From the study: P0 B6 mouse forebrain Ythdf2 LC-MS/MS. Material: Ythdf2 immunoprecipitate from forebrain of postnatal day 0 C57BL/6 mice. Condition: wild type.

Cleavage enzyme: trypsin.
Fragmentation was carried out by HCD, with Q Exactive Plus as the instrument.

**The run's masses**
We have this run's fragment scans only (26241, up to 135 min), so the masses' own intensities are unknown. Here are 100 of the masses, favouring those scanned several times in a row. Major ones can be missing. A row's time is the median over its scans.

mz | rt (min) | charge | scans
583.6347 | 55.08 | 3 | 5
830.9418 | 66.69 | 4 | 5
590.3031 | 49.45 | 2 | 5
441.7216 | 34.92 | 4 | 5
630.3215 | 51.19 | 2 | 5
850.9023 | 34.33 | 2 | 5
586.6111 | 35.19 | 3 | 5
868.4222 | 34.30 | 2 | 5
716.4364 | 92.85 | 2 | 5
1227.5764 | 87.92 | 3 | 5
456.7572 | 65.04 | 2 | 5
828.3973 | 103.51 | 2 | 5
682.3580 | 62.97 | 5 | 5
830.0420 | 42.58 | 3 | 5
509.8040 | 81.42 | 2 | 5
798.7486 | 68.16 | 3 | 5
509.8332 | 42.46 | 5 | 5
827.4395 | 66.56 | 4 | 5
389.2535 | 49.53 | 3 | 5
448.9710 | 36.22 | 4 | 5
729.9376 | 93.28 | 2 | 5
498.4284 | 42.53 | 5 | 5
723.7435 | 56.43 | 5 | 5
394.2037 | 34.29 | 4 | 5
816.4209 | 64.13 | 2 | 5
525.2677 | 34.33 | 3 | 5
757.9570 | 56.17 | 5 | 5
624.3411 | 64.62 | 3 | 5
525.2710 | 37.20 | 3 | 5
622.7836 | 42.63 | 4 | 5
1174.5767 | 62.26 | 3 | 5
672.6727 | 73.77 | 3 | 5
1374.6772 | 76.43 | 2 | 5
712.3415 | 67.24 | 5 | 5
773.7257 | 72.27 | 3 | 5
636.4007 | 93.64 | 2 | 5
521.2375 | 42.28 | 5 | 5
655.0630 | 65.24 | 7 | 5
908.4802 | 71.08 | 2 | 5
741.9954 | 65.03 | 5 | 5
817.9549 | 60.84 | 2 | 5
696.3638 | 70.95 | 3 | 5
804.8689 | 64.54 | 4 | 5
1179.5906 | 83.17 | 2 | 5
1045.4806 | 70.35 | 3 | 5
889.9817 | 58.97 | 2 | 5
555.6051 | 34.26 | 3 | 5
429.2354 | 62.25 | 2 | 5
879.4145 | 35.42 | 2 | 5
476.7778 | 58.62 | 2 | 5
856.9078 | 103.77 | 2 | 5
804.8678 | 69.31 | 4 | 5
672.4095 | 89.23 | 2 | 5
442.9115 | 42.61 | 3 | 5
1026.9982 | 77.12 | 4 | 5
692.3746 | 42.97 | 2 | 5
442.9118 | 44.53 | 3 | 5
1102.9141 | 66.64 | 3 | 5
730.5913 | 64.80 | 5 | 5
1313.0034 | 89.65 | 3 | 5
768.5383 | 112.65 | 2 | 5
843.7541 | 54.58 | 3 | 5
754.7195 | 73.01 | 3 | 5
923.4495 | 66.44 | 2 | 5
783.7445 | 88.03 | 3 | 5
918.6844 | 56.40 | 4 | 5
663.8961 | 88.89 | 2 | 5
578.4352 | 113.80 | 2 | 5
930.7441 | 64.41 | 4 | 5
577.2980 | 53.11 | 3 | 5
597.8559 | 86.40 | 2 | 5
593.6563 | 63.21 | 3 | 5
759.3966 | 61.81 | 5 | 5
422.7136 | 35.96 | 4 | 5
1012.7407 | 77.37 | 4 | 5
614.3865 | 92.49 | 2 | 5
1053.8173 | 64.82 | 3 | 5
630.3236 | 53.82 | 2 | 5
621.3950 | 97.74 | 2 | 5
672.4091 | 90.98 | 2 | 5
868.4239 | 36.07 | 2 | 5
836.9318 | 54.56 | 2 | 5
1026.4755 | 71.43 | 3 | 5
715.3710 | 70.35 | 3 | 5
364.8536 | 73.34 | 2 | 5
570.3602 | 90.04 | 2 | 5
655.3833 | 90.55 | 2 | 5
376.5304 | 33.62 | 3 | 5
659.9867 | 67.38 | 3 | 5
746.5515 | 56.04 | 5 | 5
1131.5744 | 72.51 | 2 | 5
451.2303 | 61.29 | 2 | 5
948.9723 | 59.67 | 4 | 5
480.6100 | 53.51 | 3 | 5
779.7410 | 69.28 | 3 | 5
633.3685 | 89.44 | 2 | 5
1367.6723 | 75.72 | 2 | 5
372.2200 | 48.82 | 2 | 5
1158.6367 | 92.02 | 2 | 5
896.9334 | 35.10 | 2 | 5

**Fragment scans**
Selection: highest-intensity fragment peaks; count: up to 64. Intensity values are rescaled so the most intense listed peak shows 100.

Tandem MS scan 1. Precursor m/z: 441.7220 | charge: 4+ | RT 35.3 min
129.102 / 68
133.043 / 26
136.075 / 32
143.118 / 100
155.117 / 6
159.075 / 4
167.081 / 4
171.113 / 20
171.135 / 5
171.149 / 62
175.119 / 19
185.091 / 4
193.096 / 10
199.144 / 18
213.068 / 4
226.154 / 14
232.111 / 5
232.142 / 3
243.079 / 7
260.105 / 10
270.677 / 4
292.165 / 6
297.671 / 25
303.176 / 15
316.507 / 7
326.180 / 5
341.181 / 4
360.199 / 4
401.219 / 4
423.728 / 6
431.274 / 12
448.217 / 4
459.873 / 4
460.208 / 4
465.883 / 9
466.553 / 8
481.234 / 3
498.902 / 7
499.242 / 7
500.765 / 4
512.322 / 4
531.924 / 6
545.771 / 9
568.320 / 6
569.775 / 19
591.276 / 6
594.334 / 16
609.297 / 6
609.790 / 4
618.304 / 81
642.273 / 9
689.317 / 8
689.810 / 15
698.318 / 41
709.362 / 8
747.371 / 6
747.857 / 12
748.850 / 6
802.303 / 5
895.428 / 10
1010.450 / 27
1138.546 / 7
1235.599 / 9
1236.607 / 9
Marked peaks: 175.119 (y1 +R) | 303.176 (y2 +Q) | 431.274 (y3 +K) | 594.334 (y4 +Y) | 297.671 (y4 2+) | 709.362 (y5 +D) | 895.428 (y6 +E[Carbamidomethyl]) | 448.217 (y6 2+) | 1010.450 (y7 +D) | 1138.546 (y8 +K) | 569.775 (y8 2+) | 1235.599 (y9 +P) | 618.304 (y9 2+) | 698.318 (y10 2+ +C[Carbamidomethyl]) | 465.883 (y10 3+) | 747.857 (y11 2+ +V) | 498.902 (y11 3+) | 531.924 (y12 3+ +V) | 171.113 (b2 +AV) | 609.297 (y9-H2O 2+) | 609.790 (y9-NH3 2+) | 689.317 (y10-H2O 2+) | 689.810 (y10-NH3 2+) | 143.118 (a2) | 171.149 (internal VV-CO) | 199.144 (internal VV) | 226.154 (internal PK) | 232.111 (internal VC[Carbamidomethyl]-CO) | 260.105 (internal VC[Carbamidomethyl]) | 292.165 (internal YK) | 341.181 (internal PKD) | 642.273 (internal PKDE[Carbamidomethyl]D) | 133.043 (imm C(cam)) | 136.075 (imm Y) | 1236.607 (y9 iso1)
Proposed peptide: AVVVC[Carbamidomethyl]PKDE[Carbamidomethyl]DYKQR
Assignment confidence: 0.85
Other possibilities: -

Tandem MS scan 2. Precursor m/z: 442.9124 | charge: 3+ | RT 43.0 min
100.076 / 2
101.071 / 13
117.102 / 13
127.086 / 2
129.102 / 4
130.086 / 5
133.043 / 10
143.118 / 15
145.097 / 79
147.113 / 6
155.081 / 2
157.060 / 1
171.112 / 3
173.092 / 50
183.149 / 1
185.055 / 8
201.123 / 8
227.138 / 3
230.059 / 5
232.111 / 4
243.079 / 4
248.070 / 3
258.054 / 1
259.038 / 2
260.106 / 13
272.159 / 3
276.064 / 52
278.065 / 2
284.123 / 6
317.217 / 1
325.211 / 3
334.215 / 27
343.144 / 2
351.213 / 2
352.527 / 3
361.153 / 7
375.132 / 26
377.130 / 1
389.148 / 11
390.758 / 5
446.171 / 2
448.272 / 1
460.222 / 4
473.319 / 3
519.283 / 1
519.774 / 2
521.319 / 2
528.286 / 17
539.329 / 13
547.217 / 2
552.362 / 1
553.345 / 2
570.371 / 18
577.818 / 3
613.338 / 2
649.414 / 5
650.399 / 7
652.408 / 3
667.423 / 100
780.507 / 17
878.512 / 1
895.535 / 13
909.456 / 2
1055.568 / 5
Marked peaks: 147.113 (y1 +K) | 317.217 (y3 +GL) | 473.319 (y4 +R) | 570.371 (y5 +P) | 667.423 (y6 +P) | 334.215 (y6 2+) | 780.507 (y7 +I) | 390.758 (y7 2+) | 895.535 (y8 +D) | 448.272 (y8 2+) | 1055.568 (y9 +C[Carbamidomethyl]) | 528.286 (y9 2+) | 352.527 (y9 3+) | 577.818 (y10 2+ +V) | 613.338 (y11 2+ +A) | 173.092 (b2 +TA) | 272.159 (b3 +V) | 547.217 (b5 +C[Carbamidomethyl]D) | 129.102 (y1-H2O) | 130.086 (y1-NH3) | 553.345 (y5-NH3) | 650.399 (y6-NH3) | 878.512 (y8-NH3) | 519.283 (y9-H2O 2+) | 519.774 (y9-NH3 2+) | 155.081 (b2-H2O) | 145.097 (a2) | 143.118 (internal AV-CO) | 171.112 (internal AV) | 232.111 (internal VC[Carbamidomethyl]-CO) | 248.070 (internal C[Carbamidomethyl]D-CO) | 260.106 (internal VC[Carbamidomethyl]) | 276.064 (internal C[Carbamidomethyl]D) | 351.213 (internal PPR) | 375.132 (internal VC[Carbamidomethyl]D) | 389.148 (internal C[Carbamidomethyl]DI) | 446.171 (internal AVC[Carbamidomethyl]D) | 521.319 (internal PPRGL) | 133.043 (imm C(cam))
Proposed peptide: TAVC[Carbamidomethyl]DIPPRGLK
Assignment confidence: 0.99
Other possibilities: -

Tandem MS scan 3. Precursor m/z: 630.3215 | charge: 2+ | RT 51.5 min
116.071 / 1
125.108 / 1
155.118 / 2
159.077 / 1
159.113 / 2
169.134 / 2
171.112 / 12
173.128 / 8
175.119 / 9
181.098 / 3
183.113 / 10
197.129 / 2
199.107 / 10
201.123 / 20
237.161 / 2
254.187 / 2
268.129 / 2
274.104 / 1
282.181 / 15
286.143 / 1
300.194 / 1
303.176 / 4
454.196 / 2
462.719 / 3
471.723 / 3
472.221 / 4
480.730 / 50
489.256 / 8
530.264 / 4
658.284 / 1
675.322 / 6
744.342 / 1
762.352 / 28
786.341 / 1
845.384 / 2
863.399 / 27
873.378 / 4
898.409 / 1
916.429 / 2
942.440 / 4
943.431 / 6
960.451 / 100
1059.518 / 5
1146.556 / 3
Marked peaks: 175.119 (y1 +R) | 303.176 (y2 +Q) | 489.256 (y3 +W) | 675.322 (y4 +E[Carbamidomethyl]) | 762.352 (y5 +S) | 863.399 (y6 +T) | 960.451 (y7 +P) | 480.730 (y7 2+) | 1059.518 (y8 +V) | 530.264 (y8 2+) | 1146.556 (y9 +S) | 201.123 (b2 +LS) | 300.194 (b3 +V) | 744.342 (y5-H2O) | 845.384 (y6-H2O) | 942.440 (y7-H2O) | 943.431 (y7-NH3) | 471.723 (y7-H2O 2+) | 183.113 (b2-H2O) | 282.181 (b3-H2O) | 173.128 (a2) | 169.134 (internal VP-CO) | 171.112 (internal PT-CO) | 181.098 (internal PT-H2O) | 197.129 (internal VP) | 199.107 (internal PT) | 274.104 (internal SE[Carbamidomethyl]) | 658.284 (internal PTSE[Carbamidomethyl]W) | 786.341 (internal PTSE[Carbamidomethyl]WQ) | 472.221 (y7-H2O 2+ iso1)
Proposed peptide: LSVPTSE[Carbamidomethyl]WQR
Assignment confidence: 0.90
Other possibilities: -

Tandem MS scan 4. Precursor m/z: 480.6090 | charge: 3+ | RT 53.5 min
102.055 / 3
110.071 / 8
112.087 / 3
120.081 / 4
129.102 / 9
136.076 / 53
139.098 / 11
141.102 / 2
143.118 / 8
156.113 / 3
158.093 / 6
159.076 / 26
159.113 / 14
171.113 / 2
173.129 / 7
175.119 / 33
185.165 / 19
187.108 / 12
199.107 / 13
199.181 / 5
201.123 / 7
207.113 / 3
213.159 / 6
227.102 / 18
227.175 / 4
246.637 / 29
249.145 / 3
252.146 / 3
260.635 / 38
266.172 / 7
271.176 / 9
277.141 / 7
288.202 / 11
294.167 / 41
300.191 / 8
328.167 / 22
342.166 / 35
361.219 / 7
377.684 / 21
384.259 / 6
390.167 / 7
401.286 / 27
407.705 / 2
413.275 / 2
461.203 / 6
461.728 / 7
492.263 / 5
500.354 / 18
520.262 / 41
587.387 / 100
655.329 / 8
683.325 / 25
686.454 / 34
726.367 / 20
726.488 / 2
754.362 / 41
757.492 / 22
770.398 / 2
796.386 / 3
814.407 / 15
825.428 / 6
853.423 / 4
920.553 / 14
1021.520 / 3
Marked peaks: 175.119 (y1 +R) | 288.202 (y2 +L) | 401.286 (y3 +L) | 500.354 (y4 +V) | 587.387 (y5 +S) | 686.454 (y6 +V) | 757.492 (y7 +A) | 920.553 (y8 +Y) | 294.167 (b2 +RH) | 520.262 (b4 +PE) | 260.635 (b4 2+) | 683.325 (b5 +Y) | 342.166 (b5 2+) | 754.362 (b6 +A) | 377.684 (b6 2+) | 853.423 (b7 +V) | 158.093 (y1-NH3) | 271.176 (y2-NH3) | 384.259 (y3-NH3) | 277.141 (b2-NH3) | 187.108 (b3-H2O 2+) | 461.728 (b8-H2O 2+) | 1021.520 (b9-H2O) | 266.172 (a2) | 492.263 (a4) | 655.329 (a5) | 726.367 (a6) | 143.118 (internal AV-CO) | 171.113 (internal AV) | 185.165 (internal VL-CO) | 199.107 (internal PE-CO) | 199.181 (internal LL-CO) | 213.159 (internal VL) | 227.102 (internal PE) | 227.175 (internal LL) | 300.191 (internal SVL) | 390.167 (internal PEY) | 413.275 (internal SVLL) | 461.203 (internal PEYA) | 102.055 (imm E) | 110.071 (imm H) | 112.087 (imm R-NH3) | 136.076 (imm Y)
Proposed peptide: RHPEYAVSVLLR
Assignment confidence: 0.99
Other possibilities: -

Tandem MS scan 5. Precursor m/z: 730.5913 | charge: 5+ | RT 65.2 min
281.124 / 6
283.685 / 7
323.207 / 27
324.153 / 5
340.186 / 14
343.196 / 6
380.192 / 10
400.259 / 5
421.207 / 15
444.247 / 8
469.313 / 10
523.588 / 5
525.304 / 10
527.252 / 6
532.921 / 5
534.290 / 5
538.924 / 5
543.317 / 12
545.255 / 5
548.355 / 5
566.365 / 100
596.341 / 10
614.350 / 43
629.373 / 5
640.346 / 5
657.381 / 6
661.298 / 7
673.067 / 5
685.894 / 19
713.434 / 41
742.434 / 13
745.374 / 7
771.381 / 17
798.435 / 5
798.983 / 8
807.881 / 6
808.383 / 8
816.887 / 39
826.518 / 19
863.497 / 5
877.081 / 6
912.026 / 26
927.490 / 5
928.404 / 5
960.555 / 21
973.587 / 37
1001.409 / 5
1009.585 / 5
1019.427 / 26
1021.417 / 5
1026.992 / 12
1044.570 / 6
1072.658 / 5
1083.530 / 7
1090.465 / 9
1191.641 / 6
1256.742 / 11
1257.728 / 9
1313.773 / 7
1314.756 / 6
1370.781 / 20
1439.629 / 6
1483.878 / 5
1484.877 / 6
Marked peaks: 469.313 (y4) | 566.365 (y5 +P) | 283.685 (y5 2+) | 713.434 (y6 +F) | 826.518 (y7 +I) | 973.587 (y8 +F) | 1072.658 (y9 +V) | 1256.742 (y11 +PS) | 1313.773 (y12 +G) | 657.381 (y12 2+) | 1370.781 (y13 +G) | 685.894 (y13 2+) | 1483.878 (y14 +L) | 742.434 (y14 2+) | 798.983 (y15 2+ +L) | 863.497 (y16 2+ +E) | 912.026 (y17 2+ +P) | 960.555 (y18 2+ +P) | 673.067 (y19 3+ +P) | 343.196 (b3 +VDK) | 444.247 (b4 +T) | 543.317 (b5 +V) | 614.350 (b6 +A) | 798.435 (b8 +PS) | 816.887 (b15 2+) | 1026.992 (b19 2+) | 1083.530 (b20 2+ +L) | 525.304 (b5-H2O) | 596.341 (b6-H2O) | 807.881 (b15-H2O 2+) | 808.383 (b15-NH3 2+) | 323.207 (internal PPK) | 324.153 (internal PPE) | 340.186 (internal PEL) | 400.259 (internal KTVA) | 421.207 (internal PPPE) | 534.290 (internal PPPEL) | 661.298 (internal PSTC[Carbamidomethyl]SK) | 1484.877 (y14 iso1)
Proposed peptide: VDKTVAPSTC[Carbamidomethyl]SKPTC[Carbamidomethyl]PPPELLGGPSVFIFPPKPK
Assignment confidence: 0.99
Other possibilities: -

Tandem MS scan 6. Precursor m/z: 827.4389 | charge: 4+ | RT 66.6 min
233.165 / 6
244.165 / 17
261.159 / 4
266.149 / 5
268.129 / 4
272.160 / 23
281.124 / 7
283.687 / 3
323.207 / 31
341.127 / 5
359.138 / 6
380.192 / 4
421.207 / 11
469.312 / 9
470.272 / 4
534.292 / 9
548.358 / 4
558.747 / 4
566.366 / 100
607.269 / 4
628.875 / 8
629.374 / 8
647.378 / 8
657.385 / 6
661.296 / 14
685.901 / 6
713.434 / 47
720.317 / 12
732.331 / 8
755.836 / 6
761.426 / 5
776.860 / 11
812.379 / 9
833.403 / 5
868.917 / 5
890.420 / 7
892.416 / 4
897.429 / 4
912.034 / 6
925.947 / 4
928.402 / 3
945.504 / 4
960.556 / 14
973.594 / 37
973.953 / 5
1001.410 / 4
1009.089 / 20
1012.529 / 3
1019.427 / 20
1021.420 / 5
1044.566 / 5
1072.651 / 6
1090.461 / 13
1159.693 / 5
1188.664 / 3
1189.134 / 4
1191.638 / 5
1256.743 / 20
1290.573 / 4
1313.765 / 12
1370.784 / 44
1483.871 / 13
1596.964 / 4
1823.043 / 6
Compared with scan 5, this peptide measures about 342.19 Da lighter. Recurring here: scan 5's y11, y12, y12 2+, y13, y13 2+, y14, y17 2+ and y18 2+. Moved by the same mass: scan 5's b6 to 272.160 (b3 here).
Marked peaks: 244.165 (y2 +PK) | 469.312 (y4 +PK) | 566.366 (y5 +P) | 283.687 (y5 2+) | 713.434 (y6 +F) | 973.594 (y8 +FI) | 1072.651 (y9 +V) | 1159.693 (y10 +S) | 1256.743 (y11 +P) | 628.875 (y11 2+) | 1313.765 (y12 +G) | 657.385 (y12 2+) | 1370.784 (y13 +G) | 685.901 (y13 2+) | 1483.871 (y14 +L) | 1596.964 (y15 +L) | 1823.043 (y17 +PE) | 912.034 (y17 2+) | 960.556 (y18 2+ +P) | 1009.089 (y19 2+ +P) | 1012.529 (y28 3+) | 272.160 (b3 +TVA) | 1290.573 (b12) | 233.165 (internal FI-CO) | 261.159 (internal FI) | 323.207 (internal PPK) | 341.127 (internal PTC[Carbamidomethyl]-H2O) | 359.138 (internal PTC[Carbamidomethyl]) | 421.207 (internal PPPE) | 534.292 (internal PPPEL) | 647.378 (internal PPPELL) | 661.296 (internal PSTC[Carbamidomethyl]SK) | 629.374 (y11 2+ iso1)
Proposed peptide: TVAPSTC[Carbamidomethyl]SKPTC[Carbamidomethyl]PPPELLGGPSVFIFPPKPK
Assignment confidence: 0.99
Other possibilities: -

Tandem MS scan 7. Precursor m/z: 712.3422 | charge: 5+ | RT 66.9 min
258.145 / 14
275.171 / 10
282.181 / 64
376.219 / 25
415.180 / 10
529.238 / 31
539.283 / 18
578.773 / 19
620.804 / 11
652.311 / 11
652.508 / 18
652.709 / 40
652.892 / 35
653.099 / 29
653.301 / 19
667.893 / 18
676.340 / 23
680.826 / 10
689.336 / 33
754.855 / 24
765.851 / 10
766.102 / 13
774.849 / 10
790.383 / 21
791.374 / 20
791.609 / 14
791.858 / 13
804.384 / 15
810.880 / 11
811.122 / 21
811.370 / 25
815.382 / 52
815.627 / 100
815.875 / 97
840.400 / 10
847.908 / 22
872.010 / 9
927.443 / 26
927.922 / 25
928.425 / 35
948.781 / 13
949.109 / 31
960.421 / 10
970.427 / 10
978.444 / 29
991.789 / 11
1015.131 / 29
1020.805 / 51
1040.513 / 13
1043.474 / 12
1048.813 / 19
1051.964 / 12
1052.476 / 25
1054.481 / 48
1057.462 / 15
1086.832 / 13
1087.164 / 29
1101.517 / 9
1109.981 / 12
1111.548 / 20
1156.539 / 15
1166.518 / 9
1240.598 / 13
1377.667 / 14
Marked peaks: 275.171 (y2 +QK) | 376.219 (y3 +T) | 539.283 (y4 +Y) | 676.340 (y5 +H) | 790.383 (y6 +N) | 927.443 (y7 +H) | 1240.598 (y10 +EAL) | 620.804 (y10 2+) | 1377.667 (y11 +H) | 689.336 (y11 2+) | 754.855 (y12 2+ +M) | 804.384 (y13 2+ +V) | 847.908 (y14 2+ +S) | 927.922 (y15 2+ +C[Carbamidomethyl]) | 978.444 (y16 2+ +T) | 1101.517 (y18 2+ +VF) | 948.781 (y23 3+) | 991.789 (y24 3+ +E) | 1020.805 (y25 3+ +S) | 1054.481 (y26 3+ +T) | 1086.832 (y27 3+ +P) | 258.145 (y2-NH3) | 680.826 (y11-NH3 2+) | 1043.474 (y17-NH3 2+) | 282.181 (b3-H2O) | 415.180 (internal PTSE) | 928.425 (y15 2+ iso1) | 949.109 (y23 3+ iso1) | 1087.164 (y27 3+ iso1)
Proposed peptide: LSVPTSEWQRGDVFTC[Carbamidomethyl]SVMHEALHNHYTQK
Assignment confidence: 0.99
Other possibilities: -

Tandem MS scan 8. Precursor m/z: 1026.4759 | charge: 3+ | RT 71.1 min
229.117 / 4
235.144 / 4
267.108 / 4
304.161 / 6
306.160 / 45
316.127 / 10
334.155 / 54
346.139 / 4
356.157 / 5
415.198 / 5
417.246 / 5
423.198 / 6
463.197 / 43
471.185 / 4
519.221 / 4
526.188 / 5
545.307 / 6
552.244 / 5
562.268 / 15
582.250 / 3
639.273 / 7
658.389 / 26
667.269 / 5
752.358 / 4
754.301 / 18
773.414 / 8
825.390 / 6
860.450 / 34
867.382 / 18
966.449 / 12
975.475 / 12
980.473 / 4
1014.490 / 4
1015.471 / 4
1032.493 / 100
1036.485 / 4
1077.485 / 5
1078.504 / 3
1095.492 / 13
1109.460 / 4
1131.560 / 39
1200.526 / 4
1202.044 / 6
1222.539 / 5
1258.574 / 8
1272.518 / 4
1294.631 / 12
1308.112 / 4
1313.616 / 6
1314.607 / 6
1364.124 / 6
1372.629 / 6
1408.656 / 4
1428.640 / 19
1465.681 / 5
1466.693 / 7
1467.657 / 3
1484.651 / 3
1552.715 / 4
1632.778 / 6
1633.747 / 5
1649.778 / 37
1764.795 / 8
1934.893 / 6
Marked peaks: 304.161 (y2 +ER) | 417.246 (y3 +L) | 545.307 (y4 +Q) | 658.389 (y5 +L) | 773.414 (y6 +D) | 860.450 (y7 +S) | 975.475 (y8 +D) | 1032.493 (y9 +G) | 1131.560 (y10 +V) | 1294.631 (y11 +Y) | 1408.656 (y12 +N) | 1465.681 (y13 +G) | 1552.715 (y14 +S) | 1649.778 (y15 +P) | 825.390 (y15 2+) | 1764.795 (y16 +D) | 1934.893 (y18 +GI) | 1036.485 (y19 2+ +H) | 1202.044 (y22 2+ +SDE) | 1258.574 (y23 2+ +I) | 1308.112 (y24 2+ +V) | 1372.629 (y25 2+ +E) | 334.155 (b2 +FW) | 463.197 (b3 +E) | 562.268 (b4 +V) | 1200.526 (b10) | 1313.616 (b11 +I) | 1428.640 (b12 +D) | 1014.490 (y9-H2O) | 1015.471 (y9-NH3) | 1364.124 (y25-NH3 2+) | 306.160 (a2) | 229.117 (internal EV) | 267.108 (internal EH) | 316.127 (internal WE) | 356.157 (internal PSGN) | 415.198 (internal WEV) | 423.198 (internal HGID) | 519.221 (internal PSGNY) | 1466.693 (y13 iso1)
Proposed peptide: FWEVISDEHGIDPSGNYVGDSDLQLER
Assignment confidence: 0.99
Other possibilities: -

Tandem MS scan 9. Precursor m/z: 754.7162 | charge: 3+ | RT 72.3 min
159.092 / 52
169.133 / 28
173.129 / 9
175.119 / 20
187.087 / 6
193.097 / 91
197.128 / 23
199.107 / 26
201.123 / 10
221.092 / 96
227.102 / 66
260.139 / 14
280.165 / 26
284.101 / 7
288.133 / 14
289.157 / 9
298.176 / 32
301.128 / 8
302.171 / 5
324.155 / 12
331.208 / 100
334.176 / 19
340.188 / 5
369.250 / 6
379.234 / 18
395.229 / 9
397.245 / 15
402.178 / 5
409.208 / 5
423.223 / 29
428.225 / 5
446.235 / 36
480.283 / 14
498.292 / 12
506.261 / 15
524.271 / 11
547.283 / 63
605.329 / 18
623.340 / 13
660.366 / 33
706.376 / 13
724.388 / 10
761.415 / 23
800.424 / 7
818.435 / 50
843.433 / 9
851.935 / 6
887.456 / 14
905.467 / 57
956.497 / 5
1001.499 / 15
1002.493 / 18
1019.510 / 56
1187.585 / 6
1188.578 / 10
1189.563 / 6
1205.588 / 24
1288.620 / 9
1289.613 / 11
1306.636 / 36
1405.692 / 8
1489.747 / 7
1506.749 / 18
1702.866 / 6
Marked peaks: 175.119 (y1 +R) | 331.208 (y3 +GV) | 446.235 (y4 +N[Deamidated]) | 547.283 (y5 +T) | 660.366 (y6 +L) | 761.415 (y7 +T) | 818.435 (y8 +G) | 905.467 (y9 +S) | 1019.510 (y10 +N) | 1205.588 (y11 +W) | 1306.636 (y12 +T) | 1405.692 (y13 +V) | 1506.749 (y14 +T) | 1702.866 (y16 +PV) | 851.935 (y16 2+) | 221.092 (b2 +GY) | 334.176 (b3 +L) | 428.225 (y4-H2O) | 800.424 (y8-H2O) | 887.456 (y9-H2O) | 1001.499 (y10-H2O) | 1187.585 (y11-H2O) | 1288.620 (y12-H2O) | 1289.613 (y12-NH3) | 843.433 (y16-NH3 2+) | 193.097 (a2) | 169.133 (internal PV-CO) | 173.129 (internal VT-CO) | 197.128 (internal PV) | 199.107 (internal PE-CO) | 201.123 (internal VT) | 227.102 (internal PE) | 260.139 (internal TW-CO) | 280.165 (internal PVT-H2O) | 288.133 (internal TW) | 298.176 (internal PVT) | 301.128 (internal WN) | 302.171 (internal TVT) | 324.155 (internal PEP) | 340.188 (internal LPE) | 397.245 (internal PVTV) | 402.178 (internal TWN) | 423.223 (internal PEPV) | 498.292 (internal PVTVT) | 524.271 (internal PEPVT) | 623.340 (internal PEPVTV) | 159.092 (imm W) | 1002.493 (y10-H2O iso1)
Proposed peptide: GYLPEPVTVTWNSGTLTN[Deamidated]GVR
Assignment confidence: 0.99
Other possibilities: -

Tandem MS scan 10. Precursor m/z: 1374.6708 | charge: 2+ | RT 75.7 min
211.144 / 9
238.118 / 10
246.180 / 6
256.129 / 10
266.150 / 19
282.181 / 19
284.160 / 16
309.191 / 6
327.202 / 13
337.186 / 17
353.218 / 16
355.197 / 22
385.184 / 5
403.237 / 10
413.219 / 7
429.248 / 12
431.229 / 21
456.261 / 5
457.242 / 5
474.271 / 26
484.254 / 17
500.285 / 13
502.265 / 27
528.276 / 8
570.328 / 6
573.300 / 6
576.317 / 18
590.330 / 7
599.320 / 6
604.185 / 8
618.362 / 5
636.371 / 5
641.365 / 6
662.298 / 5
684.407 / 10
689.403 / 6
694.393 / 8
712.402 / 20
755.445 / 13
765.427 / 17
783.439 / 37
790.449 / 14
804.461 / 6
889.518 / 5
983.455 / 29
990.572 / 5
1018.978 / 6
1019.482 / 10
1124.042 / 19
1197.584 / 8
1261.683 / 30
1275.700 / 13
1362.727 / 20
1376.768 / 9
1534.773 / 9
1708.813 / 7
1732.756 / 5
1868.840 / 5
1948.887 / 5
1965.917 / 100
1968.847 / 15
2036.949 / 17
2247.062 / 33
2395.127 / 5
Marked peaks: 246.180 (y2 +VK) | 576.317 (y5 +GC[Carbamidomethyl]L) | 689.403 (y6 +L) | 790.449 (y7 +T) | 889.518 (y8 +V) | 990.572 (y9 +T) | 1261.683 (y12 +PSS) | 1362.727 (y13 +T) | 1534.773 (y15 +GD) | 1708.813 (y16 +C[Propionamide]) | 1868.840 (y17 +C[Carbamidomethyl]) | 1965.917 (y18 +P) | 983.455 (y18 2+) | 2036.949 (y19 +A) | 1018.978 (y19 2+) | 2247.062 (y21 +PL) | 1124.042 (y21 2+) | 1197.584 (y22 2+ +F) | 256.129 (b3 +APS) | 355.197 (b4 +V) | 502.265 (b5 +F) | 599.320 (b6 +P) | 712.402 (b7 +L) | 783.439 (b8 +A) | 1948.887 (y18-NH3) | 238.118 (b3-H2O) | 337.186 (b4-H2O) | 484.254 (b5-H2O) | 694.393 (b7-H2O) | 765.427 (b8-H2O) | 327.202 (a4) | 474.271 (a5) | 684.407 (a7) | 755.445 (a8) | 211.144 (internal PL) | 266.150 (internal PSV-H2O) | 282.181 (internal PLA) | 284.160 (internal PSV) | 429.248 (internal FPLA) | 431.229 (internal PSVF) | 604.185 (internal PC[Carbamidomethyl]C[Propionamide]GD) | 641.365 (internal PSVFPL) | 1019.482 (y19 2+ iso1)
Proposed peptide: APSVFPLAPC[Carbamidomethyl]C[Propionamide]GDTPSSTVTLGC[Carbamidomethyl]LVK
Assignment confidence: 0.90
Other possibilities: -

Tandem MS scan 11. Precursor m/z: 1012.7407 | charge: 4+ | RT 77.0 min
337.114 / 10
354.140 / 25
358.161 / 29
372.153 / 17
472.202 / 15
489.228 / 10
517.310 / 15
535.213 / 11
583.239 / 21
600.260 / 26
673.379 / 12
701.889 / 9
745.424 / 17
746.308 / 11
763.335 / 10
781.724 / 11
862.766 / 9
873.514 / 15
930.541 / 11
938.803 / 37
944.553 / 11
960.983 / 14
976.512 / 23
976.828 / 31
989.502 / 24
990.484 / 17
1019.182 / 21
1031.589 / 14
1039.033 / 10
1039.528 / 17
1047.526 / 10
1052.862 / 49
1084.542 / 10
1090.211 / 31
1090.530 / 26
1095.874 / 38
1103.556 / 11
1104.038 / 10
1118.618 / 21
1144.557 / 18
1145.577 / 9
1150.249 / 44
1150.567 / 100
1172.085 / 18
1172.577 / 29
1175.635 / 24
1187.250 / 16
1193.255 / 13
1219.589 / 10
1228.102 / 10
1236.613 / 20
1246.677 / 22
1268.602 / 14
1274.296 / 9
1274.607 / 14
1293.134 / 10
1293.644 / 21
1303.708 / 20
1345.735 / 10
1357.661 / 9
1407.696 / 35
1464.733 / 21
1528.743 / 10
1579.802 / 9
Marked peaks: 517.310 (y4) | 745.424 (y6 +EV) | 873.514 (y7 +K) | 944.553 (y8 +A) | 1031.589 (y9 +S) | 1118.618 (y10 +S) | 1246.677 (y11 +Q) | 1345.735 (y12 +V) | 673.379 (y12 2+) | 989.502 (y18 2+) | 1039.033 (y19 2+ +V) | 1103.556 (y20 2+ +E) | 1172.085 (y21 2+ +H) | 781.724 (y21 3+) | 1236.613 (y22 2+ +E) | 1293.134 (y23 2+ +I) | 1407.696 (y25 2+ +TQ) | 938.803 (y25 3+) | 976.512 (y26 3+ +I) | 1019.182 (y27 3+ +Q) | 1052.862 (y28 3+ +T) | 1095.874 (y29 3+ +E) | 1150.249 (y30 3+ +Y) | 358.161 (b3 +DIE) | 472.202 (b4 +N) | 600.260 (b5 +Q) | 763.335 (b6 +Y) | 1228.102 (y22-NH3 2+) | 583.239 (b5-NH3) | 746.308 (b6-NH3) | 354.140 (internal ENQ-H2O) | 372.153 (internal ENQ) | 535.213 (internal ENQY) | 1039.528 (y19 2+ iso1) | 1172.577 (y21 2+ iso1) | 1293.644 (y23 2+ iso1)
Proposed peptide: DIENQYETQITQIEHEVSSSGQE[Carbamidomethyl]VQSSAKEVTQLR
Assignment confidence: 0.55
Other possibilities: DIENQYETQITQIEHE[Carbamidomethyl]VSSSGQEVQSSAKEVTQLR (0.05)
These differ only in where the modification sits.

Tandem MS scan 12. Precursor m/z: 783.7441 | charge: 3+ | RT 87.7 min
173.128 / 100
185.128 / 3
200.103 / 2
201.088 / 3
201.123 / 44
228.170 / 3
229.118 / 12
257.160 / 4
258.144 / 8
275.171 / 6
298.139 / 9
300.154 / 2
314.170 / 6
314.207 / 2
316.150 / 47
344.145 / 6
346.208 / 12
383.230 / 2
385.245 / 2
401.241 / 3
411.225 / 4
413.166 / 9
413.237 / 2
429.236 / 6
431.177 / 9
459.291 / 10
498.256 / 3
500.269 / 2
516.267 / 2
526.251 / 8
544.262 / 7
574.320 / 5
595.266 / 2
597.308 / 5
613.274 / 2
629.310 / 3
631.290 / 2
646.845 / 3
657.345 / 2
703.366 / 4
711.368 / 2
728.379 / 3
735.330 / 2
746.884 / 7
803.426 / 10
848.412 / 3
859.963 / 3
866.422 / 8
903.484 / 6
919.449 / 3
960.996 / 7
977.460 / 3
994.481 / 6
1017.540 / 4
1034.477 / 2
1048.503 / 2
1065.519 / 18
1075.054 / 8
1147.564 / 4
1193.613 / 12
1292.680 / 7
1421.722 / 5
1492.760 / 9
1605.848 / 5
Marked peaks: 275.171 (y2 +QK) | 346.208 (y3 +A) | 459.291 (y4 +I) | 574.320 (y5 +D) | 703.366 (y6 +E) | 866.422 (y7 +Y) | 994.481 (y8 +Q) | 1065.519 (y9 +A) | 1193.613 (y10 +K) | 597.308 (y10 2+) | 1292.680 (y11 +V) | 646.845 (y11 2+) | 1421.722 (y12 +E) | 711.368 (y12 2+) | 1492.760 (y13 +A) | 746.884 (y13 2+) | 1605.848 (y14 +I) | 803.426 (y14 2+) | 859.963 (y15 2+ +I) | 903.484 (y16 2+ +S) | 960.996 (y17 2+ +D) | 1017.540 (y18 2+ +L) | 1075.054 (y19 2+ +D) | 201.123 (b2 +SL) | 316.150 (b3 +D) | 429.236 (b4 +L) | 544.262 (b5 +D) | 631.290 (b6 +S) | 257.160 (y2-H2O) | 258.144 (y2-NH3) | 848.412 (y7-H2O) | 977.460 (y8-NH3) | 298.139 (b3-H2O) | 411.225 (b4-H2O) | 526.251 (b5-H2O) | 173.128 (a2) | 401.241 (a4) | 516.267 (a5) | 185.128 (internal IA) | 200.103 (internal AQ) | 201.088 (internal AE) | 228.170 (internal VK) | 229.118 (internal LD) | 300.154 (internal AEV) | 314.170 (internal IAE) | 314.207 (internal SII) | 344.145 (internal DLD) | 385.245 (internal SIIA) | 413.237 (internal IAEV) | 431.177 (internal DLDS)
Proposed peptide: SLDLDSIIAEVKAQYEDIAQK
Assignment confidence: 0.99
Other possibilities: -

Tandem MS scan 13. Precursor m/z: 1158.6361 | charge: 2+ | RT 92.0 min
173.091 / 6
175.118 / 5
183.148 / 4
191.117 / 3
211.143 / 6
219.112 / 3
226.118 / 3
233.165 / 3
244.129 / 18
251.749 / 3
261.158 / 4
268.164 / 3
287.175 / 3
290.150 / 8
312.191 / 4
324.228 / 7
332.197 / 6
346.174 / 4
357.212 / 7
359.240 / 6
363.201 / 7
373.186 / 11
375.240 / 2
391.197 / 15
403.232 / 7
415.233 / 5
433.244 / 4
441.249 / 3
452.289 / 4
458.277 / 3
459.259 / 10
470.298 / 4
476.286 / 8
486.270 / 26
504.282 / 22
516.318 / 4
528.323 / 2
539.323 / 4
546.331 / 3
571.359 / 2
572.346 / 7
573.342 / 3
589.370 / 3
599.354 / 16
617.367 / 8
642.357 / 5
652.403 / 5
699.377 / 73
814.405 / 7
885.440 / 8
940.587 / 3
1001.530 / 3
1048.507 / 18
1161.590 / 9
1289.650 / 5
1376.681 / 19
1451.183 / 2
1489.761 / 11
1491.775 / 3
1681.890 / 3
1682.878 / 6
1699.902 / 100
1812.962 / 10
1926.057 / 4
Marked peaks: 175.118 (y1 +R) | 359.240 (y3 +AL) | 642.357 (y6 +PGE) | 699.377 (y7 +G) | 814.405 (y8 +D) | 885.440 (y9 +A) | 1048.507 (y10 +Y) | 1161.590 (y11 +I) | 1289.650 (y12 +Q) | 1376.681 (y13 +S) | 1489.761 (y14 +L) | 1699.902 (y16 +PI) | 1926.057 (y18 +LL) | 173.091 (b2 +TA) | 244.129 (b3 +A) | 391.197 (b4 +F) | 504.282 (b5 +L) | 617.367 (b6 +L) | 940.587 (b9 +PIL) | 1681.890 (y16-H2O) | 1682.878 (y16-NH3) | 226.118 (b3-H2O) | 373.186 (b4-H2O) | 486.270 (b5-H2O) | 599.354 (b6-H2O) | 363.201 (a4) | 476.286 (a5) | 589.370 (a6) | 183.148 (internal LP-CO) | 191.117 (internal AF-CO) | 211.143 (internal LP) | 219.112 (internal AF) | 233.165 (internal FL-CO) | 261.158 (internal FL) | 290.150 (internal AAF) | 324.228 (internal LLP) | 332.197 (internal AFL) | 403.232 (internal AAFL) | 539.323 (internal PILSQ) | 652.403 (internal PILSQI)
Proposed peptide: TAAFLLPILSQIYADGPGEALR
Assignment confidence: 0.99
Other possibilities: -

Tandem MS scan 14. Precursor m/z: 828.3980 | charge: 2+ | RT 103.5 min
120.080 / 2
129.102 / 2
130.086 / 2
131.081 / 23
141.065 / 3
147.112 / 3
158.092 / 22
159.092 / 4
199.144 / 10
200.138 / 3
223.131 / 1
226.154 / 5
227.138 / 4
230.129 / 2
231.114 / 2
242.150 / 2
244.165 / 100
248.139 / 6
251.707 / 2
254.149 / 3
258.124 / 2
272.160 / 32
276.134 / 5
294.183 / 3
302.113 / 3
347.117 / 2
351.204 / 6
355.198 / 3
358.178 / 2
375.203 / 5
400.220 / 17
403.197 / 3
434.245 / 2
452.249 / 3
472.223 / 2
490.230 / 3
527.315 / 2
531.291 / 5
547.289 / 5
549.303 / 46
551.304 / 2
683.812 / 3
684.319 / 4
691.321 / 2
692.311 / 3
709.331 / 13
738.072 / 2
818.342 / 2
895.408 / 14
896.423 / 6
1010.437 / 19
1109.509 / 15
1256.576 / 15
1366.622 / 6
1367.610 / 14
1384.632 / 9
Marked peaks: 147.112 (y1 +K) | 294.183 (y2 +F) | 351.204 (y3 +G) | 452.249 (y4 +T) | 549.303 (y5 +P) | 709.331 (y6 +C[Carbamidomethyl]) | 895.408 (y7 +W) | 1010.437 (y8 +D) | 1109.509 (y9 +V) | 1256.576 (y10 +F) | 1384.632 (y11 +Q) | 272.160 (b2 +[Carbamidomethyl]-TI) | 400.220 (b3 +Q) | 547.289 (b4 +F) | 129.102 (y1-H2O) | 130.086 (y1-NH3) | 434.245 (y4-H2O) | 531.291 (y5-H2O) | 691.321 (y6-H2O) | 692.311 (y6-NH3) | 1366.622 (y11-H2O) | 1367.610 (y11-NH3) | 683.812 (y11-H2O 2+) | 254.149 (b2-H2O) | 131.081 (a1) | 244.165 (a2) | 242.150 (internal IQ) | 248.139 (internal QF-CO) | 276.134 (internal QF) | 302.113 (internal DW) | 347.117 (internal WC[Carbamidomethyl]) | 375.203 (internal QFV) | 403.197 (internal PTGF) | 490.230 (internal QFVD) | 120.080 (imm F) | 159.092 (imm W) | 684.319 (y11-H2O 2+ iso1)
Proposed peptide: [Carbamidomethyl]-TIQFVDWC[Carbamidomethyl]PTGFK
Assignment confidence: 0.65
Other possibilities: -

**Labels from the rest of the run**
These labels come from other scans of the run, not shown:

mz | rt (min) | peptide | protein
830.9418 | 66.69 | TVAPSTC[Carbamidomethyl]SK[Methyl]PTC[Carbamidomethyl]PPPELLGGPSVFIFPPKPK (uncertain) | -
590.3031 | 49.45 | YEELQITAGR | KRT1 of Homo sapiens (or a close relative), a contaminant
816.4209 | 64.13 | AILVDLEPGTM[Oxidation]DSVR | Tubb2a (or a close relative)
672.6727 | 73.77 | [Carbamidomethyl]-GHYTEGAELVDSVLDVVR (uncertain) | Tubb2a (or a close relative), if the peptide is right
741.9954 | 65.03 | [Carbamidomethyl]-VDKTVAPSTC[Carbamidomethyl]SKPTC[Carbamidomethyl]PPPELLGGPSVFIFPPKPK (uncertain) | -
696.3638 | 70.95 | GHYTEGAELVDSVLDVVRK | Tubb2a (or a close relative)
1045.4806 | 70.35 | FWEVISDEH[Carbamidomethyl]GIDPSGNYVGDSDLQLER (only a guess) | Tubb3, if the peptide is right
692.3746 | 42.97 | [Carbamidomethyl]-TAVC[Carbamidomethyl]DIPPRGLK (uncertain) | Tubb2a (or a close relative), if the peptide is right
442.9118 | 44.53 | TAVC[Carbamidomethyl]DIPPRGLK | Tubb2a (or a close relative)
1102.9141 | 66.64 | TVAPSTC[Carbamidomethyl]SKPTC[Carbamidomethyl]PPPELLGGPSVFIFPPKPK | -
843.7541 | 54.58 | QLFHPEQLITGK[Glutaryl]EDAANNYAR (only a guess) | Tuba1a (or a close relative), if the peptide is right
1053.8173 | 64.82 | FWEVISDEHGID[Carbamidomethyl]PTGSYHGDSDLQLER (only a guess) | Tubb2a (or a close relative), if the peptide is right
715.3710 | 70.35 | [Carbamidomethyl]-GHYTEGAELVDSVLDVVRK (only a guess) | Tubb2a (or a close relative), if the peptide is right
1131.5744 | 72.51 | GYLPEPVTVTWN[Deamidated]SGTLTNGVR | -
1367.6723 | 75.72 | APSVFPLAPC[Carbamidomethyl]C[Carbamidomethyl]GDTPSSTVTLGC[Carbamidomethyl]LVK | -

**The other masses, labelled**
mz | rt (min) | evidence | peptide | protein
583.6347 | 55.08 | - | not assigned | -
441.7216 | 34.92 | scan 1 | AVVVC[Carbamidomethyl]PKDE[Carbamidomethyl]DYKQR | Hnrnpu
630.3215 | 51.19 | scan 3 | LSVPTSE[Carbamidomethyl]WQR | -
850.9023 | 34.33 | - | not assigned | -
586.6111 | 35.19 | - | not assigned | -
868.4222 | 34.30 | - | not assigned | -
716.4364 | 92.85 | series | likely a PEG-type polymer or detergent, one of a series with steps of C2H4O | -
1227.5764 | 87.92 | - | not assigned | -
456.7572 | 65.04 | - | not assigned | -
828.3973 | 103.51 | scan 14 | [Carbamidomethyl]-TIQFVDWC[Carbamidomethyl]PTGFK (uncertain) | Tuba1a (or a close relative), if the peptide is right
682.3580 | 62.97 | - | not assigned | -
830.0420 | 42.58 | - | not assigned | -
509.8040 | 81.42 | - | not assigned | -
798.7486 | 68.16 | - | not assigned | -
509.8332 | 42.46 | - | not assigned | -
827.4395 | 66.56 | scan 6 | TVAPSTC[Carbamidomethyl]SKPTC[Carbamidomethyl]PPPELLGGPSVFIFPPKPK | -
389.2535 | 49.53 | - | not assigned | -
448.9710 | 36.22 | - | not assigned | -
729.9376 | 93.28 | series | likely a PEG-type polymer or detergent, one of a series with steps of C2H4O | -
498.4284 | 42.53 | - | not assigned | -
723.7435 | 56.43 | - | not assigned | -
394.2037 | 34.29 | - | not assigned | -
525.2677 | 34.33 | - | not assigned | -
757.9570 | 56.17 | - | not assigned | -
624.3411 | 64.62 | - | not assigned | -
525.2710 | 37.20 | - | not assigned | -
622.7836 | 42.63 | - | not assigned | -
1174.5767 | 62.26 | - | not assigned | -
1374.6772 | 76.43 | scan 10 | APSVFPLAPC[Carbamidomethyl]C[Propionamide]GDTPSSTVTLGC[Carbamidomethyl]LVK | -
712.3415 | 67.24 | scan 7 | LSVPTSEWQRGDVFTC[Carbamidomethyl]SVMHEALHNHYTQK | -
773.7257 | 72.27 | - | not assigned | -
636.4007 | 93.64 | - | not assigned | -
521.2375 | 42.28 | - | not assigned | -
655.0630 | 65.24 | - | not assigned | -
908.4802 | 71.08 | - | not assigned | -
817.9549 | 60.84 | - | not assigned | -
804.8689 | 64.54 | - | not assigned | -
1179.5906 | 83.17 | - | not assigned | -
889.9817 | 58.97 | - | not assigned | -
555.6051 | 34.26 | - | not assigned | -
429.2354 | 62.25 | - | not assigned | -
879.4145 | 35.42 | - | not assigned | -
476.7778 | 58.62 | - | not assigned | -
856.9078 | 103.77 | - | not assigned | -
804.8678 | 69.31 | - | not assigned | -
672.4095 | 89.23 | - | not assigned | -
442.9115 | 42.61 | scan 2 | TAVC[Carbamidomethyl]DIPPRGLK | Tubb2a (or a close relative)
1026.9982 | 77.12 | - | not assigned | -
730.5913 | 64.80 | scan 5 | VDKTVAPSTC[Carbamidomethyl]SKPTC[Carbamidomethyl]PPPELLGGPSVFIFPPKPK | -
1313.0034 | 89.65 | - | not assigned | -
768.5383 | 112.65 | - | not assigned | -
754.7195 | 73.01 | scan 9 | GYLPEPVTVTWNSGTLTN[Deamidated]GVR | -
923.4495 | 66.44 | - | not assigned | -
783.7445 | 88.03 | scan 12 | SLDLDSIIAEVKAQYEDIAQK | KRT1 of Homo sapiens (or a close relative), a contaminant
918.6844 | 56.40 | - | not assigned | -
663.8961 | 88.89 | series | likely a PEG-type polymer or detergent, one of a series with steps of C2H4O | -
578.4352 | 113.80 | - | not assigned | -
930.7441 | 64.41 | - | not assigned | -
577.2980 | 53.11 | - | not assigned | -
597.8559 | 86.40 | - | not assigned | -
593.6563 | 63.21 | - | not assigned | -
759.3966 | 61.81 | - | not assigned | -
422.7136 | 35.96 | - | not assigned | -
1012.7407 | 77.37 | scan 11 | DIENQYETQITQIEHEVSSSGQE[Carbamidomethyl]VQSSAKEVTQLR (uncertain) | KRT9 of Homo sapiens (or a close relative), a contaminant, if the peptide is right
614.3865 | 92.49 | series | likely a PEG-type polymer or detergent, one of a series with steps of C2H4O | -
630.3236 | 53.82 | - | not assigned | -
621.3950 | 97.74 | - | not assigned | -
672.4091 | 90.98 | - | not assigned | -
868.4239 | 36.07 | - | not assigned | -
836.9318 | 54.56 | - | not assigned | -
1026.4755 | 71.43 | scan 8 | FWEVISDEHGIDPSGNYVGDSDLQLER | Tubb3
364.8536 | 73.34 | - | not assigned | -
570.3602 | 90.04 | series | likely a PEG-type polymer or detergent, one of a series with steps of C2H4O | -
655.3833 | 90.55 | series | likely a PEG-type polymer or detergent, one of a series with steps of C2H4O | -
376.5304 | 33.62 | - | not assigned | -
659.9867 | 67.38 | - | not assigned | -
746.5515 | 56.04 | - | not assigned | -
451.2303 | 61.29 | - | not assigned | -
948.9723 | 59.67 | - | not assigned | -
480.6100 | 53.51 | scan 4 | RHPEYAVSVLLR | ALB of Bos taurus, a contaminant
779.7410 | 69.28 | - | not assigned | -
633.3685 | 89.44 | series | likely a PEG-type polymer or detergent, one of a series with steps of C2H4O | -
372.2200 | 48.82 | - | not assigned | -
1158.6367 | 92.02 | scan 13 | TAAFLLPILSQIYADGPGEALR | Ddx3x
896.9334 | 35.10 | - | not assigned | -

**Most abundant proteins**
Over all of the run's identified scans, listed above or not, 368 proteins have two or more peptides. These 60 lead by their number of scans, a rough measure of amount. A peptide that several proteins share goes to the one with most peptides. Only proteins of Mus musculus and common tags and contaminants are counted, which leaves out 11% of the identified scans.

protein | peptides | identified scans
Tubulin beta-2A chain (Tubb2a, Q7TMM9) | 44 | 272
Albumin (ALB, P02769, Bos taurus), a common contaminant | 53 | 257
Tubulin alpha-1A chain (Tuba1a, P68369) (or a close relative) | 33 | 217
Keratin, type II cytoskeletal 1 (KRT1, P04264, Homo sapiens), a common contaminant | 32 | 126
Myosin-10 (Myh10, Q61879) | 60 | 120
Keratin, type I cytoskeletal 9 (KRT9, P35527, Homo sapiens), a common contaminant | 29 | 95
Heterogeneous nuclear ribonucleoprotein U (Hnrnpu, Q8VEK3) | 30 | 84
Vimentin (Vim, P20152) | 31 | 81
Dihydropyrimidinase-related protein 2 (Dpysl2, O08553) | 28 | 71
Actin, cytoplasmic 2 (Actg1, P63260) | 25 | 66
Tubulin beta-3 chain (Tubb3, Q9ERD7) | 14 | 66
Dihydropyrimidinase-related protein 3 (Dpysl3, Q62188) | 20 | 54
Alpha-internexin (Ina, P46660) | 25 | 52
Microtubule-associated protein 1B (Map1b, P14873) | 33 | 51
Dihydropyrimidinase-related protein 1 (Crmp1, P97427) | 24 | 51
Probable ATP-dependent RNA helicase DDX5 (Ddx5, Q61656) | 26 | 45
Transitional endoplasmic reticulum ATPase (Vcp, Q01853) | 26 | 44
Tubulin beta-5 chain (Tubb5, P99024) | 12 | 39
Matrin-3 (Matr3, Q8K310) | 21 | 38
Large ribosomal subunit protein uL4 (Rpl4, Q9D8E6) | 18 | 36
Microtubule-associated protein 2 (Map2, P20357) | 19 | 35
ATP-dependent RNA helicase DDX3X (Ddx3x, Q62167) | 16 | 35
Large ribosomal subunit protein uL3 (Rpl3, P27659) | 12 | 31
ATP synthase F(1) complex subunit alpha, mitochondrial (Atp5f1a, Q03265) | 18 | 29
Dihydropyrimidinase-related protein 5 (Dpysl5, Q9EQF6) | 14 | 29
Fatty acid synthase (Fasn, P19096) | 21 | 28
Heterogeneous nuclear ribonucleoprotein H (Hnrnph1, O35737) | 10 | 27
Probable ATP-dependent RNA helicase DDX17 (Ddx17, Q501J6) | 14 | 26
Elongation factor 2 (Eef2, P58252) | 18 | 25
ATP-dependent RNA helicase A (Dhx9, O70133) | 18 | 25
Heat shock protein HSP 90-beta (Hsp90ab1, P11499) | 15 | 24
Tubulin beta-2B chain (Tubb2b, Q9CWF2) | 2 | 24
Clathrin heavy chain 1 (Cltc, Q68FD5) | 20 | 23
Serine/threonine-protein kinase DCLK1 (Dclk1, Q9JLM8) | 17 | 23
Keratin, type I cytoskeletal 10 (KRT10, P13645, Homo sapiens), a common contaminant | 15 | 23
Splicing factor, proline- and glutamine-rich (Sfpq, Q8VIJ6) | 14 | 22
Heterochromatin protein 1-binding protein 3 (Hp1bp3, Q3TEA8) | 13 | 21
Heat shock cognate 71 kDa protein (Hspa8, P63017) | 13 | 19
Transketolase (Tkt, P40142) | 10 | 19
Keratin, type II cytoskeletal 2 epidermal (KRT2, P35908, Homo sapiens), a common contaminant | 13 | 18
Myosin-9 (Myh9, Q8VDD5) | 15 | 17
Keratin, type II cytoskeletal 6A (KRT6A, P02538, Homo sapiens), a common contaminant | 13 | 17
Elongation factor 1-alpha 1 (Eef1a1, P10126) | 11 | 17
Apoptotic chromatin condensation inducer in the nucleus (Acin1, Q9JIX8) | 10 | 17
Bcl-2-associated transcription factor 1 (Bclaf1, Q8K019) | 13 | 16
Kinesin heavy chain isoform 5C (Kif5c, P28738) | 12 | 16
Heterogeneous nuclear ribonucleoprotein M (Hnrnpm, Q9D0E1) | 11 | 16
Cytoplasmic dynein 1 heavy chain 1 (Dync1h1, Q9JHU4) | 14 | 15
Non-POU domain-containing octamer-binding protein (Nono, Q99K48) | 9 | 15
Heterogeneous nuclear ribonucleoprotein U-like protein 2 (Hnrnpul2, Q00PI9) | 12 | 14
Scaffold attachment factor B1 (Safb, D3YXK2) | 10 | 13
Heterogeneous nuclear ribonucleoprotein K (Hnrnpk, P61979) | 8 | 13
Heterogeneous nuclear ribonucleoprotein L (Hnrnpl, Q8R081) | 8 | 13
T-complex protein 1 subunit epsilon (Cct5, P80316) | 7 | 13
T-complex protein 1 subunit alpha (Tcp1, P11983) | 7 | 13
KH domain-containing, RNA-binding, signal transduction-associated protein 1 (Khdrbs1, Q60749) | 6 | 13
Calcium/calmodulin-dependent protein kinase type II subunit beta (Camk2b, P28652) | 6 | 13
Glyceraldehyde-3-phosphate dehydrogenase (Gapdh, P16858) | 8 | 12
Aconitate hydratase, mitochondrial (Aco2, Q99KI0) | 8 | 12
Pyruvate kinase PKM (Pkm, P52480) | 8 | 12